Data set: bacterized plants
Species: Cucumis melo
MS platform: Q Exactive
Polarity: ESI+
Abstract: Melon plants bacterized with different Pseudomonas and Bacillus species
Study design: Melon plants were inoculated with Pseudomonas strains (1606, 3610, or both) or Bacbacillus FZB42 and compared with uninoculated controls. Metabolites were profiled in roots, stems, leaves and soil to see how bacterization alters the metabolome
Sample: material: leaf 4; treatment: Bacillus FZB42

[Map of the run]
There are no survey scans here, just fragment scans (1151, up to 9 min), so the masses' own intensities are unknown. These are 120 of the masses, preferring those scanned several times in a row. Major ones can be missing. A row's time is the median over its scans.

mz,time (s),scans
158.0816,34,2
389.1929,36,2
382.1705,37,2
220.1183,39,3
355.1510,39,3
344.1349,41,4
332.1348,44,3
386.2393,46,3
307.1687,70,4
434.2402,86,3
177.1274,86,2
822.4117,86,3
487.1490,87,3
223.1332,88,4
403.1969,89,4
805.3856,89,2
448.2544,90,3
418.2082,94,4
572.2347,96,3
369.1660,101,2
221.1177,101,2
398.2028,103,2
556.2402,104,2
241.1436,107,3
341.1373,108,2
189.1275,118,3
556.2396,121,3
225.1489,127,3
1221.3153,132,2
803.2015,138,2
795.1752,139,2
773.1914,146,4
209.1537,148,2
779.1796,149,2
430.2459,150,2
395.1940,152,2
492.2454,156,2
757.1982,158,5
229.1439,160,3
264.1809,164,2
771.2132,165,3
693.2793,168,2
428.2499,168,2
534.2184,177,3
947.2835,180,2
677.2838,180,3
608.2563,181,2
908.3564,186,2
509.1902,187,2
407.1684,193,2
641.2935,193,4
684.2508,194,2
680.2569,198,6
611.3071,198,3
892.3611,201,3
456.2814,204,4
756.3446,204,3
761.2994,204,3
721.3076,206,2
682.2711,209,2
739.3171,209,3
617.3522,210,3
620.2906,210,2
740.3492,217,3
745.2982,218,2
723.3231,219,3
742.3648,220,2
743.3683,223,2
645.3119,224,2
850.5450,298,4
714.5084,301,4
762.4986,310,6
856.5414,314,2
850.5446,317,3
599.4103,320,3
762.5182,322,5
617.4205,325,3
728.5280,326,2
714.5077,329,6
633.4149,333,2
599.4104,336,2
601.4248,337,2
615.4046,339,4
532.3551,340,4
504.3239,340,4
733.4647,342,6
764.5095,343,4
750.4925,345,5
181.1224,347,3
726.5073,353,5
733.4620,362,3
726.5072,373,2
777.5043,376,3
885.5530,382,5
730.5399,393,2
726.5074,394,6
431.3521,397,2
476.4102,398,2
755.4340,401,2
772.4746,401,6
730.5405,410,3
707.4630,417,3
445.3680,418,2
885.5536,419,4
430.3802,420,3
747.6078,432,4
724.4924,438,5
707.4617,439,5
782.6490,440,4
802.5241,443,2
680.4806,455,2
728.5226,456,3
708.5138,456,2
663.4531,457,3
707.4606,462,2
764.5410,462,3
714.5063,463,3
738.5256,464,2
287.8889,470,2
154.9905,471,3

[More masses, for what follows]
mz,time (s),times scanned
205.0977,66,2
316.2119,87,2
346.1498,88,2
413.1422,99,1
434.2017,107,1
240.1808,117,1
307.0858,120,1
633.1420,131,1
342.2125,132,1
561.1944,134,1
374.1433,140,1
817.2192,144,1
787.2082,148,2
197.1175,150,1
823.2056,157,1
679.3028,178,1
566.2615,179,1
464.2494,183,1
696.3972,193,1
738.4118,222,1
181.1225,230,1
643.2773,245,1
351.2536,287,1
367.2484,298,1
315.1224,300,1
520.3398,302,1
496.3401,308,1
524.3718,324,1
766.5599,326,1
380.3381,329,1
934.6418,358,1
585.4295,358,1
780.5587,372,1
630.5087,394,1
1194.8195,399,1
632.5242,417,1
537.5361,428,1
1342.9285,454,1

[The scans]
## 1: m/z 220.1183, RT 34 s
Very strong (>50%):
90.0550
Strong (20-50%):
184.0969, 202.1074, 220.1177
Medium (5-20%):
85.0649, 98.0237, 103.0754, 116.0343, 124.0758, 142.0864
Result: [M+H]+ of pantothenic acid (C9H17NO5); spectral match. CC(C)(CO)C(O)C(=O)NCCC(=O)O A positional isomer or stereoisomer could give the same spectrum. (Organic oxygen compounds / Organooxygen compounds).
Peaks: 220.1177: C9H18NO5+ precursor | 202.1074: C9H16NO4+ | 184.0969: C9H14NO3+ | 142.0864: C7H12NO2+ | 124.0758: C7H10NO+ | 116.0343: C4H6NO3+ | 103.0754: C5H11O2+ | 98.0237: C4H4NO2+ | 90.0550: C3H8NO2+ | 85.0649: C5H9O+

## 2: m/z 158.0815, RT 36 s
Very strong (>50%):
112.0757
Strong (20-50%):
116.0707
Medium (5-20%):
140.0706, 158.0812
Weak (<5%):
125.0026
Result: N-acetylproline, CC(=O)N1CCCC1C(=O)O; C7H11NO3, [M+H]+. No standard was run. Likely class: Carboxylic acids and derivatives.
Peaks: 158.0812: C7H12NO3+ precursor | 140.0706: C7H10NO2+ | 116.0707: C5H10NO2+ | 112.0757: C6H10NO+
Chance of each structure for C7H11NO3 [M+H]+: N-acetylproline, CC(=O)N1CCCC1C(=O)O, p=0.92 | none of these, p=0.08

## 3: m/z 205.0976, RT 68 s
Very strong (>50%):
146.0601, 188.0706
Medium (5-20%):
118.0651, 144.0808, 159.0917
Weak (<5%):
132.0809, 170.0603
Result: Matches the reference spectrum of Tryptophan. Formula C11H12N2O2, ion [M+H]+, structure NC(Cc1c[nH]c2ccccc12)C(=O)O. Ambiguous: O=C(O)CNCc1c[nH]c2ccccc12 fits too. Class: Organoheterocyclic compounds > Indoles and derivatives.
Peaks: 188.0706: C11H10NO2+ | 170.0603: C11H8NO+ | 159.0917: C10H11N2+ | 146.0601: C9H8NO+ | 144.0808: C10H10N+ | 132.0809: C9H10N+ | 118.0651: C8H8N+

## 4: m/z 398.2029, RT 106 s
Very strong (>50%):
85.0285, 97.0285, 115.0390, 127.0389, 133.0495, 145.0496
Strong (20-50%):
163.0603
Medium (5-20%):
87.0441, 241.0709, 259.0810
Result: Tentatively C=C(C)CCOC1OC(COC2OCC(O)C(O)C2O)C(O)C(O)C1O or a related isomer (C16H28O10, [M+NH4]+). Likely class: Fatty Acyls.
Peaks: 163.0603: C6H11O5+ | 145.0496: C6H9O4+ | 133.0495: C5H9O4+ | 127.0389: C6H7O3+ | 115.0390: C5H7O3+ | 97.0285: C5H5O2+ | 87.0441: C4H7O2+ | 85.0285: C4H5O2+
Chance of each structure for C16H28O10 [M+NH4]+: C=C(C)CCOC1OC(COC2OCC(O)C(O)C2O)C(O)C(O)C1O, p=0.08 | C=C(C)CCOC1OC(COC2OC(CO)C(O)C2O)C(O)C(O)C1O, p=0.05 | CCC=CCOC1OC(COC2OCC(O)C(O)C2O)C(O)C(O)C1O, p=0.05 | none of these, p=0.82

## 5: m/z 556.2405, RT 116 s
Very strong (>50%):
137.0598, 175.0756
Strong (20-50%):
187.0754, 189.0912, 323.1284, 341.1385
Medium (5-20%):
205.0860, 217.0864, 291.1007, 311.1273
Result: [M+NH4]+ of C26H34O12; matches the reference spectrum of COc1cc(C(O)C2COC(c3ccc(OC4OC(CO)C(O)C(O)C4O)c(OC)c3)C2CO)ccc1O. Isomers are not excluded.
Peaks: 291.1007: C19H15O3+ | 217.0864: C13H13O3+ | 205.0860: C12H13O3+ | 189.0912: C12H13O2+ | 187.0754: C12H11O2+ | 175.0756: C11H11O2+ | 137.0598: C8H9O2+

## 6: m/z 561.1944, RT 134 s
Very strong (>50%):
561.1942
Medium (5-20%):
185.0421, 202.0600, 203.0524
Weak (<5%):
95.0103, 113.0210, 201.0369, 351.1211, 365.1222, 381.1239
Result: Tentatively COc1cc(C(OC2OC(CO)C(O)C(O)C2O)C(CO)Oc2ccc(C=CCO)cc2OC)ccc1O or a related isomer (C26H34O12, [M+Na]+). Likely class: Organooxygen compounds.
Peaks: 561.1942: C26H34NaO12+ precursor | 351.1211: C19H20NaO5+ | 203.0524: C6H12NaO6+ | 202.0600: C10H11NaO3+• | 201.0369: C6H10NaO6+ | 185.0421: C6H10NaO5+ | 113.0210: C3H6NaO3+ | 95.0103: C3H4NaO2+
Chance of each structure for C26H34O12 [M+Na]+: COc1cc(C(OC2OC(CO)C(O)C(O)C2O)C(CO)Oc2ccc(C=CCO)cc2OC)ccc1O, p=0.23 | COc1ccc(C(OC2OC(CO)C(O)C(O)C2O)C(CO)Oc2ccc(C=CCO)cc2OC)cc1O, p=0.10 | Citrusin A, COc1cc(C=CCO)ccc1OC(CO)C(O)c1ccc(OC2OC(CO)C(O)C(O)C2O)c(OC)c1, p=0.06 | COc1cc(C(O)C(COC2OC(CO)C(O)C(O)C2O)Oc2ccc(C=CCO)cc2OC)ccc1O, p=0.05 | none of these, p=0.56

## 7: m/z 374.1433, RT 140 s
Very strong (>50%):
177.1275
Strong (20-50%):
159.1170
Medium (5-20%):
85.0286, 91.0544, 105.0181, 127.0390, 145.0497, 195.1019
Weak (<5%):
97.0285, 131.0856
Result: Tentatively O=C(O)CC(=O)OCC1OC(OCc2ccccc2)C(O)C(O)C1O or a related isomer (C16H20O9, [M+NH4]+).
Peaks: 195.1019: C11H15O3+ | 177.1275: C12H17O+ | 159.1170: C12H15+ | 145.0497: C6H9O4+ | 127.0390: C6H7O3+ | 105.0181: C3H5O4+ | 91.0544: C7H7+ | 85.0286: C4H5O2+

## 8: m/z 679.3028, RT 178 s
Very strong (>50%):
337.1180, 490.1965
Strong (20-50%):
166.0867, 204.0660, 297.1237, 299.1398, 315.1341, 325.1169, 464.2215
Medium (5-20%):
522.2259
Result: [M+H]+ of C35H42N4O10; best candidate, uncertain: Hv-NCC-1, COC(=O)C1C(=O)c2c([nH]c(Cc3[nH]c(C=O)c(C)c3CCO)c2C)C1c1[nH]c(CC2NC(=O)C(C(O)CO)=C2C)c(C)c1CCC(=O)O.
Peaks: 490.1965: C27H28N3O6+ | 464.2215: C31H30NO3+ | 337.1180: C19H17N2O4+ | 325.1169: C18H17N2O4+ | 315.1341: C17H19N2O4+ | 299.1398: C17H19N2O3+ | 297.1237: C17H17N2O3+ | 204.0660: C11H10NO3+ | 166.0867: C9H12NO2+
Chance of each structure for C35H42N4O10 [M+H]+: Hv-NCC-1, COC(=O)C1C(=O)c2c([nH]c(Cc3[nH]c(C=O)c(C)c3CCO)c2C)C1c1[nH]c(CC2NC(=O)C(C(O)CO)=C2C)c(C)c1CCC(=O)O, p=0.53 | none of these, p=0.47

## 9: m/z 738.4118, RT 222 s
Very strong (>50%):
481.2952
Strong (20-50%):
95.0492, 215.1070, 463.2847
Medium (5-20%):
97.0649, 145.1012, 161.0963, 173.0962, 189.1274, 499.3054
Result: Likely Cucurbitacin B 2-O-beta-D-glucoside, CC(=O)OC(C)(C)C=CC(=O)C(C)(O)C1C(O)CC2(C)C3CC=C4C(CC(OC5OC(CO)C(O)C(O)C5O)C(=O)C4(C)C)C3(C)C(=O)CC12C or a close isomer (C38H56O13, [M+NH4]+). Likely class: Steroids and steroid derivatives.
Peaks: 499.3054: C30H43O6+ | 481.2952: C30H41O5+ | 215.1070: C14H15O2+ | 189.1274: C13H17O+ | 173.0962: C12H13O+ | 161.0963: C11H13O+ | 145.1012: C11H13+ | 97.0649: C6H9O+ | 95.0492: C6H7O+

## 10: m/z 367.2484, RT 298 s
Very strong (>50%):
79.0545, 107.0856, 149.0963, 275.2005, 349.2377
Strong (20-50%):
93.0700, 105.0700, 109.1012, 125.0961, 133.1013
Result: Tentatively the lipid MG 18:4;O (C21H34O5, [M+H]+).
Peaks: 349.2377: C21H33O4+ | 275.2005: C18H27O2+ | 149.0963: C10H13O+ | 133.1013: C10H13+ | 125.0961: C8H13O+ | 109.1012: C8H13+ | 107.0856: C8H11+ | 105.0700: C8H9+ | 93.0700: C7H9+ | 79.0545: C6H7+

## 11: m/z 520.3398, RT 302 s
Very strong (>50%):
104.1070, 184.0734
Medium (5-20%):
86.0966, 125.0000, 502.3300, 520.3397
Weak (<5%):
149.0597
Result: lysophosphatidylcholine; LPC 18:2; C26H50NO7P; [M+H]+.
Peaks: 520.3397: C26H51NO7P+ precursor | 502.3300: C26H49NO6P+ | 184.0734: C5H15NO4P+ | 125.0000: C2H6O4P+ | 104.1070: C5H14NO+ | 86.0966: C5H12N+

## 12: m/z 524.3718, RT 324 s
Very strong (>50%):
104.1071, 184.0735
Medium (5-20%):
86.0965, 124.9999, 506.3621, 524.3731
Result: Level 3: LPC 18:0 | C26H54NO7P | [M+H]+.
Peaks: 524.3731: C26H55NO7P+ precursor | 506.3621: C26H53NO6P+ | 184.0735: C5H15NO4P+ | 124.9999: C2H6O4P+ | 104.1071: C5H14NO+ | 86.0965: C5H12N+

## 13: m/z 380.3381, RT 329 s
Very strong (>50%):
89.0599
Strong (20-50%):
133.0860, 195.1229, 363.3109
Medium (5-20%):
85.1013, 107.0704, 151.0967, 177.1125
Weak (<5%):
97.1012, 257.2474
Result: Likely 3,6,9,12-Tetraoxatetracosan-1-ol, CCCCCCCCCCCCOCCOCCOCCOCCO or a close isomer (C20H42O5, [M+NH4]+). Likely class: Organooxygen compounds.
Peaks: 363.3109: C20H43O5+ | 195.1229: C8H19O5+ | 151.0967: C6H15O4+ | 107.0704: C4H11O3+ | 85.1013: C6H13+

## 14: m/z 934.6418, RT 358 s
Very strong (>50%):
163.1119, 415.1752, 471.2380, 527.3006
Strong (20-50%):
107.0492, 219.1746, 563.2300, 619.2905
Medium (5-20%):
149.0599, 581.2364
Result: [M+NH4]+ of C56H84O10, probably CC(C)(C)c1cc(CCC(=O)OCC(CO)(COC(=O)CCc2cc(C(C)(C)C)c(O)c(C(C)(C)C)c2)COC(=O)CCc2cc(C(C)(C)C)c(O)c(C(C)(C)C)c2)cc(C(C)(C)C)c1O.
Peaks: 581.2364: C32H37O10+ | 527.3006: C31H43O7+ | 471.2380: C27H35O7+ | 415.1752: C23H27O7+ | 219.1746: C15H23O+ | 163.1119: C11H15O+ | 149.0599: C9H9O2+ | 107.0492: C7H7O+ hydroxybenzyl
Chance of each structure for C56H84O10 [M+NH4]+: CC(C)(C)c1cc(CCC(=O)OCC(CO)(COC(=O)CCc2cc(C(C)(C)C)c(O)c(C(C)(C)C)c2)COC(=O)CCc2cc(C(C)(C)C)c(O)c(C(C)(C)C)c2)cc(C(C)(C)C)c1O, p=0.74 | none of these, p=0.26

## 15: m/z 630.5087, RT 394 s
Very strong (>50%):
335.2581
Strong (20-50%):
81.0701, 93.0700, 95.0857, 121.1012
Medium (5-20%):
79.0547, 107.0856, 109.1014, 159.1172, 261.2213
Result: [M+NH4]+ of DG 18:3_18:3, C39H64O5 (rule-based lipid annotation).
Peaks: 335.2581: C21H35O3+ | 261.2213: C18H29O+ | 159.1172: C12H15+ | 121.1012: C9H13+ | 109.1014: C8H13+ | 107.0856: C8H11+ | 95.0857: C7H11+ | 93.0700: C7H9+ | 81.0701: C6H9+ | 79.0547: C6H7+

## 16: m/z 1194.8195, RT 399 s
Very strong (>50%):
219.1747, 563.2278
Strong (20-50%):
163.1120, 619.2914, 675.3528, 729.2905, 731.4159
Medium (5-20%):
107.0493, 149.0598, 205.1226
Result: [M+NH4]+ of C73H108O12, probably Antioxidant 1010, CC(C)(C)c1cc(CCC(=O)OCC(COC(=O)CCc2cc(C(C)(C)C)c(O)c(C(C)(C)C)c2)(COC(=O)CCc2cc(C(C)(C)C)c(O)c(C(C)(C)C)c2)COC(=O)CCc2cc(C(C)(C)C)c(O)c(C(C)(C)C)c2)cc(C(C)(C)C)c1O.
Peaks: 731.4159: C44H59O9+ | 729.2905: C41H45O12+ | 675.3528: C40H51O9+ | 219.1747: C15H23O+ | 205.1226: C13H17O2+ | 163.1120: C11H15O+ | 149.0598: C9H9O2+ | 107.0493: C7H7O+ hydroxybenzyl
Chance of each structure for C73H108O12 [M+NH4]+: Antioxidant 1010, CC(C)(C)c1cc(CCC(=O)OCC(COC(=O)CCc2cc(C(C)(C)C)c(O)c(C(C)(C)C)c2)(COC(=O)CCc2cc(C(C)(C)C)c(O)c(C(C)(C)C)c2)COC(=O)CCc2cc(C(C)(C)C)c(O)c(C(C)(C)C)c2)cc(C(C)(C)C)c1O, p=0.85 | none of these, p=0.15

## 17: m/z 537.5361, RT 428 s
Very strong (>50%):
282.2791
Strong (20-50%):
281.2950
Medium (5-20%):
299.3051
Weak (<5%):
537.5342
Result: Likely N-[2-(hexadecanoylamino)ethyl]hexadecanamide, CCCCCCCCCCCCCCCC(=O)NCCNC(=O)CCCCCCCCCCCCCCC or a close isomer (C34H68N2O2, [M+H]+).
Peaks: 537.5342: C34H69N2O2+ precursor | 299.3051: C18H39N2O+ | 282.2791: C18H36NO+ | 281.2950: C18H37N2+

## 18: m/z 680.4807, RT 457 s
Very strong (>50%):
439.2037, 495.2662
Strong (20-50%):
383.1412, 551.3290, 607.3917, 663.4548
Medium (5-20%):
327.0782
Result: [M+NH4]+ of C42H63O4P, probably Tris(2,4-di-tert-butylphenyl)phosphate, CC(C)(C)c1ccc(OP(=O)(Oc2ccc(C(C)(C)C)cc2C(C)(C)C)Oc2ccc(C(C)(C)C)cc2C(C)(C)C)c(C(C)(C)C)c1. Likely class: Organic phosphoric acids and derivatives.
Peaks: 663.4548: C42H64O4P+ | 607.3917: C38H56O4P+ | 551.3290: C34H48O4P+ | 495.2662: C30H40O4P+ | 439.2037: C26H32O4P+ | 383.1412: C22H24O4P+ | 327.0782: C18H16O4P+
Chance of each structure for C42H63O4P [M+NH4]+: Tris(2,4-di-tert-butylphenyl)phosphate, CC(C)(C)c1ccc(OP(=O)(Oc2ccc(C(C)(C)C)cc2C(C)(C)C)Oc2ccc(C(C)(C)C)cc2C(C)(C)C)c(C(C)(C)C)c1, p=0.84 | none of these, p=0.16

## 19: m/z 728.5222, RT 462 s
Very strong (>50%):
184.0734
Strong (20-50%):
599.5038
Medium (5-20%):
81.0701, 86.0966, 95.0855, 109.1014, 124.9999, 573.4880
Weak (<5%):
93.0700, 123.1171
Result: phosphatidylcholine; PC 32:3; C40H74NO8P; [M+H]+.
Peaks: 599.5038: C39H67O4+ | 573.4880: C37H65O4+ | 184.0734: C5H15NO4P+ | 124.9999: C2H6O4P+ | 123.1171: C9H15+ | 109.1014: C8H13+ | 95.0855: C7H11+ | 93.0700: C7H9+ | 86.0966: C5H12N+ | 81.0701: C6H9+

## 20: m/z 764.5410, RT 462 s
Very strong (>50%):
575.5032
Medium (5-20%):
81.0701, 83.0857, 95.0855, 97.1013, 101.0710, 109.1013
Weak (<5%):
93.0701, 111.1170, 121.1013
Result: Fragments are those of a phosphatidylglycerol (or its isomer BMP). Mass fits PG 34:2, C40H75O10P, as [M+NH4]+.
Peaks: 575.5032: C37H67O4+ | 121.1013: C9H13+ | 111.1170: C8H15+ | 109.1013: C8H13+ | 97.1013: C7H13+ | 95.0855: C7H11+ | 83.0857: C6H11+ | 81.0701: C6H9+

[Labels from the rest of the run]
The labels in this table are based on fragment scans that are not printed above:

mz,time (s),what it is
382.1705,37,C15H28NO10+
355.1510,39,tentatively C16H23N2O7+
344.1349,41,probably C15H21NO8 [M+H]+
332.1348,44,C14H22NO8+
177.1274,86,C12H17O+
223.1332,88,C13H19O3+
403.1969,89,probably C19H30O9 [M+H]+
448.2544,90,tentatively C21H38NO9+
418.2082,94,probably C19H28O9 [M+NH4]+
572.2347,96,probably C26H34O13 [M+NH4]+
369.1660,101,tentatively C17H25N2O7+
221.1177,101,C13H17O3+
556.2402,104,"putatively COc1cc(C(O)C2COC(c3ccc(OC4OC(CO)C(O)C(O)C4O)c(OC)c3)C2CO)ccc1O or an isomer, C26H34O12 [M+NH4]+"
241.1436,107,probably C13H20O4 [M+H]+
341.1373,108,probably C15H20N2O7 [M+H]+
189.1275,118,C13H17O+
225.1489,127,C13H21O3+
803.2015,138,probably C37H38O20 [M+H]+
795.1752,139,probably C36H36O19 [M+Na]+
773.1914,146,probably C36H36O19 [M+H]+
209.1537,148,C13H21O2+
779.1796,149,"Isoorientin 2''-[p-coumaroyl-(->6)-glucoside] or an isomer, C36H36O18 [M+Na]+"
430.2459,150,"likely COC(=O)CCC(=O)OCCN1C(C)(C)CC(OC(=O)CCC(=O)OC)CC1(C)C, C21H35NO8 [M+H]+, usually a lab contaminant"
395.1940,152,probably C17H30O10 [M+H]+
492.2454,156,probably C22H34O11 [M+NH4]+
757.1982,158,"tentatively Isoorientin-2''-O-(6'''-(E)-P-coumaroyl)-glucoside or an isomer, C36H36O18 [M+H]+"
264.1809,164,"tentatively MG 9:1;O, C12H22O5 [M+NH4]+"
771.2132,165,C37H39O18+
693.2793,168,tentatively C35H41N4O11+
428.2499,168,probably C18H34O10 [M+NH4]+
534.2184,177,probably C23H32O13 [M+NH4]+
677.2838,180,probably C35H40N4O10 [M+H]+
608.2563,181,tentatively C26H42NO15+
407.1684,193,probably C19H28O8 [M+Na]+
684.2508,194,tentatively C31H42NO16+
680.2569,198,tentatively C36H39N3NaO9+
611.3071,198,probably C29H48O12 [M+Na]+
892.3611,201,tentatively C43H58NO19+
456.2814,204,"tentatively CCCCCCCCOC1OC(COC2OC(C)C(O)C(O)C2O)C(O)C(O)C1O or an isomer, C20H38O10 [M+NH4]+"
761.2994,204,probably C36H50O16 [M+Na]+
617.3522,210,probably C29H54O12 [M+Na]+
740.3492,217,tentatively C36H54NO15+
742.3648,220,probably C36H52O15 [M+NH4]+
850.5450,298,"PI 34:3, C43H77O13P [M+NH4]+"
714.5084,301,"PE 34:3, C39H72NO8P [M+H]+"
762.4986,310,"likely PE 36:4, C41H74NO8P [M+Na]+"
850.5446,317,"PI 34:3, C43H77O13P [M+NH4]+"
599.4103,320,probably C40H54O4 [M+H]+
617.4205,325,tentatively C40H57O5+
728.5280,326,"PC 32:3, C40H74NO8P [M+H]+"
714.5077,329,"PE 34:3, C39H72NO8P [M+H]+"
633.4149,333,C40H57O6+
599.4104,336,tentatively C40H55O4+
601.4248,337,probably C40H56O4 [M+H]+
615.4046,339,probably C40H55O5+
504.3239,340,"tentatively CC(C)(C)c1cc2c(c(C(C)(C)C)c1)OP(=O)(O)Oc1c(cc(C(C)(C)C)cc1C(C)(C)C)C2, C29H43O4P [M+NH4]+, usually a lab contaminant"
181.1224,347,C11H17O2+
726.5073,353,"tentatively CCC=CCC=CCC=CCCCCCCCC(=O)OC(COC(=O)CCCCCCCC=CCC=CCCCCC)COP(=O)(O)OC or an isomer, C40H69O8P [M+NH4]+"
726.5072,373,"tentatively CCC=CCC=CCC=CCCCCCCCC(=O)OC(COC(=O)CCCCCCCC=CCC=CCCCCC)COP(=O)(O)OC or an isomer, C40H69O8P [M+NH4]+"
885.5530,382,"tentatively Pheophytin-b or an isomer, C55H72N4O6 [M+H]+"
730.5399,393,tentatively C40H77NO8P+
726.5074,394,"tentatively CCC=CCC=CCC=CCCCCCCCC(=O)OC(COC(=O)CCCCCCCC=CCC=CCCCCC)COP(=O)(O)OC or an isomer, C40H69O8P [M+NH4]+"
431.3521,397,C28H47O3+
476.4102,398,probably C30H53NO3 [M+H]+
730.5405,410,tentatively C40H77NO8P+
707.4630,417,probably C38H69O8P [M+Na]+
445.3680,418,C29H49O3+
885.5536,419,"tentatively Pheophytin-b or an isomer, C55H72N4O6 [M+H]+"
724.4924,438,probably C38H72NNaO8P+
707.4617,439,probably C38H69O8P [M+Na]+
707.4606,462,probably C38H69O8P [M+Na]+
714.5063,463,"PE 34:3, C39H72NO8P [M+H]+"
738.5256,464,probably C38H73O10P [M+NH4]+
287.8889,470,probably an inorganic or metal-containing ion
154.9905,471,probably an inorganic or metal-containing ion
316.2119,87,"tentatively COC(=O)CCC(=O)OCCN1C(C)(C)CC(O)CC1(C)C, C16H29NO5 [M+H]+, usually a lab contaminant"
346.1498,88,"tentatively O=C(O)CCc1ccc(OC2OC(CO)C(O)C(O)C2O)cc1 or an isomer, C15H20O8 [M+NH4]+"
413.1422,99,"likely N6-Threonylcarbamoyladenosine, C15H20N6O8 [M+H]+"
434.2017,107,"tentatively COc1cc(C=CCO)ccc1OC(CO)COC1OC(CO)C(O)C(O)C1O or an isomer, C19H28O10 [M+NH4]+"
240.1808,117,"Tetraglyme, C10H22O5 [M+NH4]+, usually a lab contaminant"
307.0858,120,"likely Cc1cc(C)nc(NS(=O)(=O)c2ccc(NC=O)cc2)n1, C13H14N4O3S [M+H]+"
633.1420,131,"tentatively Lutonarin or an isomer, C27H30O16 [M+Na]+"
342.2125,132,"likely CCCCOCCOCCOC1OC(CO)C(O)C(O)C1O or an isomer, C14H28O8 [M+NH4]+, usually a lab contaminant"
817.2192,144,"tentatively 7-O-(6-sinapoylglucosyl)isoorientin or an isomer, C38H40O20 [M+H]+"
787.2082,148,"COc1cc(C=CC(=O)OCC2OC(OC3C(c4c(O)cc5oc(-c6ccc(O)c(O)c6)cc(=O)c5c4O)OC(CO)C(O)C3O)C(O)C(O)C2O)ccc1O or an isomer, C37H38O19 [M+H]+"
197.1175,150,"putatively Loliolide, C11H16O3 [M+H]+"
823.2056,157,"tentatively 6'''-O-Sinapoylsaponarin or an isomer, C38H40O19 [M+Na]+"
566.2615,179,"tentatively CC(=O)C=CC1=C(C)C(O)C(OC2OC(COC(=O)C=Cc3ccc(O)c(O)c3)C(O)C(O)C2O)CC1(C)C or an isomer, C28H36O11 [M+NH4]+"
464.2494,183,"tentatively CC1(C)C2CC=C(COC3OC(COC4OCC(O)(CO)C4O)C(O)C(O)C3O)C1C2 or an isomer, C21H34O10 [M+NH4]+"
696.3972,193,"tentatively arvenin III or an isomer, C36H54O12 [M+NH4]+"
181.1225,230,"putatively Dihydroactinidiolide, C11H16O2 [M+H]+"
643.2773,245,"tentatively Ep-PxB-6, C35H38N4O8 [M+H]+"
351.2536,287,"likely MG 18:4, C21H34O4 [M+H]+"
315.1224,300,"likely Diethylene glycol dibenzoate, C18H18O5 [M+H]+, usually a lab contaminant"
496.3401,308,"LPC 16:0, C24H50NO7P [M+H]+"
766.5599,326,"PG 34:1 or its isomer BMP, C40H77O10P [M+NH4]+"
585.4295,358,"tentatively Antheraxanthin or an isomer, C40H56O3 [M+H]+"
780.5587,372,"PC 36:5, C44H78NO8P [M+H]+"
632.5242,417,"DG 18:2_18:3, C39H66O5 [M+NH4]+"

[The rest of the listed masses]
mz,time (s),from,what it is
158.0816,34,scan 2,"N-acetylproline, C7H11NO3 [M+H]+"
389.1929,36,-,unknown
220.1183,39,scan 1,"putatively pantothenic acid, C9H17NO5 [M+H]+"
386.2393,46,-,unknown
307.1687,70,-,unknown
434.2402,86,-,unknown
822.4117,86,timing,probably [2M+NH4]+ of the molecule that gives 403.1969 (C19H30O9)
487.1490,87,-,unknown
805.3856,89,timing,probably [2M+H]+ of the molecule that gives 403.1969 (C19H30O9)
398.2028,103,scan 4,"tentatively C=C(C)CCOC1OC(COC2OCC(O)C(O)C2O)C(O)C(O)C1O or an isomer, C16H28O10 [M+NH4]+"
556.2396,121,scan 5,"putatively COc1cc(C(O)C2COC(c3ccc(OC4OC(CO)C(O)C(O)C4O)c(OC)c3)C2CO)ccc1O or an isomer, C26H34O12 [M+NH4]+"
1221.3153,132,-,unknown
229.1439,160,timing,probably [M+H-H2O]+ of the molecule that gives 264.1809 (tentatively MG 9:1;O)
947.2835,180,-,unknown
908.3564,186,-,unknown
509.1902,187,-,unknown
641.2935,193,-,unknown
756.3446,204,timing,probably [M+NH4]+ of the molecule that gives 761.2994 (C36H50O16)
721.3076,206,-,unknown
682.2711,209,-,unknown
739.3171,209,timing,probably [M+H]+ of the molecule that gives 761.2994 (C36H50O16)
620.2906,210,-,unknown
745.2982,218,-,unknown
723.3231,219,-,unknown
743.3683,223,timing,probably [M+Na]+ of the molecule that gives 738.4118 (likely Cucurbitacin B 2-O-beta-D-glucoside or an isomer)
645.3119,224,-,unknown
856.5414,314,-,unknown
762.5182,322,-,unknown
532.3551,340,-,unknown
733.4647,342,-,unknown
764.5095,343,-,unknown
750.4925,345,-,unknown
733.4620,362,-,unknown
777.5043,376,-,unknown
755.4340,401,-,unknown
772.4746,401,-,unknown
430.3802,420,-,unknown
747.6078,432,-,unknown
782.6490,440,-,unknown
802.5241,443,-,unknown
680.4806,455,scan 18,"likely Tris(2,4-di-tert-butylphenyl)phosphate, C42H63O4P [M+NH4]+, usually a lab contaminant"
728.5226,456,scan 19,"PC 32:3, C40H74NO8P [M+H]+"
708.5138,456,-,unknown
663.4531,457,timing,"probably [M+H]+ of the molecule that gives 680.4806 (likely Tris(2,4-di-tert-butylphenyl)phosphate), usually a lab contaminant"
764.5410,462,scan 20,"PG 34:2 or its isomer BMP, C40H75O10P [M+NH4]+"
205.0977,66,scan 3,"putatively Tryptophan or an isomer, C11H12N2O2 [M+H]+"
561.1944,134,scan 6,"tentatively COc1cc(C(OC2OC(CO)C(O)C(O)C2O)C(CO)Oc2ccc(C=CCO)cc2OC)ccc1O or an isomer, C26H34O12 [M+Na]+"
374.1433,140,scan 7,"tentatively O=C(O)CC(=O)OCC1OC(OCc2ccccc2)C(O)C(O)C1O or an isomer, C16H20O9 [M+NH4]+"
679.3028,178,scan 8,"tentatively Hv-NCC-1, C35H42N4O10 [M+H]+"
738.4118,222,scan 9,"likely Cucurbitacin B 2-O-beta-D-glucoside or an isomer, C38H56O13 [M+NH4]+"
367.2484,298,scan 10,"tentatively MG 18:4;O, C21H34O5 [M+H]+"
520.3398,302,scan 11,"LPC 18:2, C26H50NO7P [M+H]+"
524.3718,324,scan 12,"LPC 18:0, C26H54NO7P [M+H]+"
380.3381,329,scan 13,"likely 3,6,9,12-Tetraoxatetracosan-1-ol or an isomer, C20H42O5 [M+NH4]+, usually a lab contaminant"
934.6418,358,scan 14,"likely CC(C)(C)c1cc(CCC(=O)OCC(CO)(COC(=O)CCc2cc(C(C)(C)C)c(O)c(C(C)(C)C)c2)COC(=O)CCc2cc(C(C)(C)C)c(O)c(C(C)(C)C)c2)cc(C(C)(C)C)c1O, C56H84O10 [M+NH4]+, usually a lab contaminant"
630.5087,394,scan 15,"DG 18:3_18:3, C39H64O5 [M+NH4]+"
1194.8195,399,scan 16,"likely Antioxidant 1010, C73H108O12 [M+NH4]+, usually a lab contaminant"
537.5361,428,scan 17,"likely N-[2-(hexadecanoylamino)ethyl]hexadecanamide or an isomer, C34H68N2O2 [M+H]+, usually a lab contaminant"
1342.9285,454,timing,"probably [2M+NH4]+ of the molecule that gives 680.4806 (likely Tris(2,4-di-tert-butylphenyl)phosphate), usually a lab contaminant"

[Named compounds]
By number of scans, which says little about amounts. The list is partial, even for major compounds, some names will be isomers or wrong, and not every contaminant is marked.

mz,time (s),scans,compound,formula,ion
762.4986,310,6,likely PE 36:4,C41H74NO8P,[M+Na]+
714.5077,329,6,PE 34:3,C39H72NO8P,[M+H]+
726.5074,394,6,tentatively CCC=CCC=CCC=CCCCCCCCC(=O)OC(COC(=O)CCCCCCCC=CCC=CCCCCC)COP(=O)(O)OC or an isomer,C40H69O8P,[M+NH4]+
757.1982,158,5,tentatively Isoorientin-2''-O-(6'''-(E)-P-coumaroyl)-glucoside or an isomer,C36H36O18,[M+H]+
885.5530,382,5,tentatively Pheophytin-b or an isomer,C55H72N4O6,[M+H]+
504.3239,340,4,"tentatively CC(C)(C)c1cc2c(c(C(C)(C)C)c1)OP(=O)(O)Oc1c(cc(C(C)(C)C)cc1C(C)(C)C)C2, usually a lab contaminant",C29H43O4P,[M+NH4]+
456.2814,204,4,tentatively CCCCCCCCOC1OC(COC2OC(C)C(O)C(O)C2O)C(O)C(O)C1O or an isomer,C20H38O10,[M+NH4]+
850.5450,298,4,PI 34:3,C43H77O13P,[M+NH4]+
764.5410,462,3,PG 34:2 or its isomer BMP,C40H75O10P,[M+NH4]+
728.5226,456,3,PC 32:3,C40H74NO8P,[M+H]+
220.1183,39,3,putatively pantothenic acid,C9H17NO5,[M+H]+
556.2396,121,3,putatively COc1cc(C(O)C2COC(c3ccc(OC4OC(CO)C(O)C(O)C4O)c(OC)c3)C2CO)ccc1O or an isomer,C26H34O12,[M+NH4]+
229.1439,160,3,tentatively MG 9:1;O,C12H22O5,probably [M+H-H2O]+
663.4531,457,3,"likely Tris(2,4-di-tert-butylphenyl)phosphate, usually a lab contaminant",C42H63O4P,probably [M+H]+
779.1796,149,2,Isoorientin 2''-[p-coumaroyl-(->6)-glucoside] or an isomer,C36H36O18,[M+Na]+
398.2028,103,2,tentatively C=C(C)CCOC1OC(COC2OCC(O)C(O)C2O)C(O)C(O)C1O or an isomer,C16H28O10,[M+NH4]+
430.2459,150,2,"likely COC(=O)CCC(=O)OCCN1C(C)(C)CC(OC(=O)CCC(=O)OC)CC1(C)C, usually a lab contaminant",C21H35NO8,[M+H]+
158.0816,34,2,N-acetylproline,C7H11NO3,[M+H]+
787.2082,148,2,COc1cc(C=CC(=O)OCC2OC(OC3C(c4c(O)cc5oc(-c6ccc(O)c(O)c6)cc(=O)c5c4O)OC(CO)C(O)C3O)C(O)C(O)C2O)ccc1O or an isomer,C37H38O19,[M+H]+
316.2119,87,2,"tentatively COC(=O)CCC(=O)OCCN1C(C)(C)CC(O)CC1(C)C, usually a lab contaminant",C16H29NO5,[M+H]+
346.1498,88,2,tentatively O=C(O)CCc1ccc(OC2OC(CO)C(O)C(O)C2O)cc1 or an isomer,C15H20O8,[M+NH4]+
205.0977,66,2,putatively Tryptophan or an isomer,C11H12N2O2,[M+H]+
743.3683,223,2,likely Cucurbitacin B 2-O-beta-D-glucoside or an isomer,C38H56O13,probably [M+Na]+
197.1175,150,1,putatively Loliolide,C11H16O3,[M+H]+
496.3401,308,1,LPC 16:0,C24H50NO7P,[M+H]+
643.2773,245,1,tentatively Ep-PxB-6,C35H38N4O8,[M+H]+
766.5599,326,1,PG 34:1 or its isomer BMP,C40H77O10P,[M+NH4]+
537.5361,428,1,"likely N-[2-(hexadecanoylamino)ethyl]hexadecanamide or an isomer, usually a lab contaminant",C34H68N2O2,[M+H]+
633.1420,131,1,tentatively Lutonarin or an isomer,C27H30O16,[M+Na]+
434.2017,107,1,tentatively COc1cc(C=CCO)ccc1OC(CO)COC1OC(CO)C(O)C(O)C1O or an isomer,C19H28O10,[M+NH4]+
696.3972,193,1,tentatively arvenin III or an isomer,C36H54O12,[M+NH4]+
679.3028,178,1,tentatively Hv-NCC-1,C35H42N4O10,[M+H]+
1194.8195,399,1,"likely Antioxidant 1010, usually a lab contaminant",C73H108O12,[M+NH4]+
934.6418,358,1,"likely CC(C)(C)c1cc(CCC(=O)OCC(CO)(COC(=O)CCc2cc(C(C)(C)C)c(O)c(C(C)(C)C)c2)COC(=O)CCc2cc(C(C)(C)C)c(O)c(C(C)(C)C)c2)cc(C(C)(C)C)c1O, usually a lab contaminant",C56H84O10,[M+NH4]+
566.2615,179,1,tentatively CC(=O)C=CC1=C(C)C(O)C(OC2OC(COC(=O)C=Cc3ccc(O)c(O)c3)C(O)C(O)C2O)CC1(C)C or an isomer,C28H36O11,[M+NH4]+
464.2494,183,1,tentatively CC1(C)C2CC=C(COC3OC(COC4OCC(O)(CO)C4O)C(O)C(O)C3O)C1C2 or an isomer,C21H34O10,[M+NH4]+
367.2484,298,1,tentatively MG 18:4;O,C21H34O5,[M+H]+
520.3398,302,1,LPC 18:2,C26H50NO7P,[M+H]+
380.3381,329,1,"likely 3,6,9,12-Tetraoxatetracosan-1-ol or an isomer, usually a lab contaminant",C20H42O5,[M+NH4]+
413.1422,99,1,likely N6-Threonylcarbamoyladenosine,C15H20N6O8,[M+H]+
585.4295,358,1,tentatively Antheraxanthin or an isomer,C40H56O3,[M+H]+
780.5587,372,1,PC 36:5,C44H78NO8P,[M+H]+
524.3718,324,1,LPC 18:0,C26H54NO7P,[M+H]+
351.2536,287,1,likely MG 18:4,C21H34O4,[M+H]+
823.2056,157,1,tentatively 6'''-O-Sinapoylsaponarin or an isomer,C38H40O19,[M+Na]+
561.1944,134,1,tentatively COc1cc(C(OC2OC(CO)C(O)C(O)C2O)C(CO)Oc2ccc(C=CCO)cc2OC)ccc1O or an isomer,C26H34O12,[M+Na]+
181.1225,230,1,putatively Dihydroactinidiolide,C11H16O2,[M+H]+
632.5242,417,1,DG 18:2_18:3,C39H66O5,[M+NH4]+
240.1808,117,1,"Tetraglyme, usually a lab contaminant",C10H22O5,[M+NH4]+
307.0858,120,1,likely Cc1cc(C)nc(NS(=O)(=O)c2ccc(NC=O)cc2)n1,C13H14N4O3S,[M+H]+
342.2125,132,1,"likely CCCCOCCOCCOC1OC(CO)C(O)C(O)C1O or an isomer, usually a lab contaminant",C14H28O8,[M+NH4]+
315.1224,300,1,"likely Diethylene glycol dibenzoate, usually a lab contaminant",C18H18O5,[M+H]+
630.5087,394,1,DG 18:3_18:3,C39H64O5,[M+NH4]+
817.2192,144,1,tentatively 7-O-(6-sinapoylglucosyl)isoorientin or an isomer,C38H40O20,[M+H]+
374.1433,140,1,tentatively O=C(O)CC(=O)OCC1OC(OCc2ccccc2)C(O)C(O)C1O or an isomer,C16H20O9,[M+NH4]+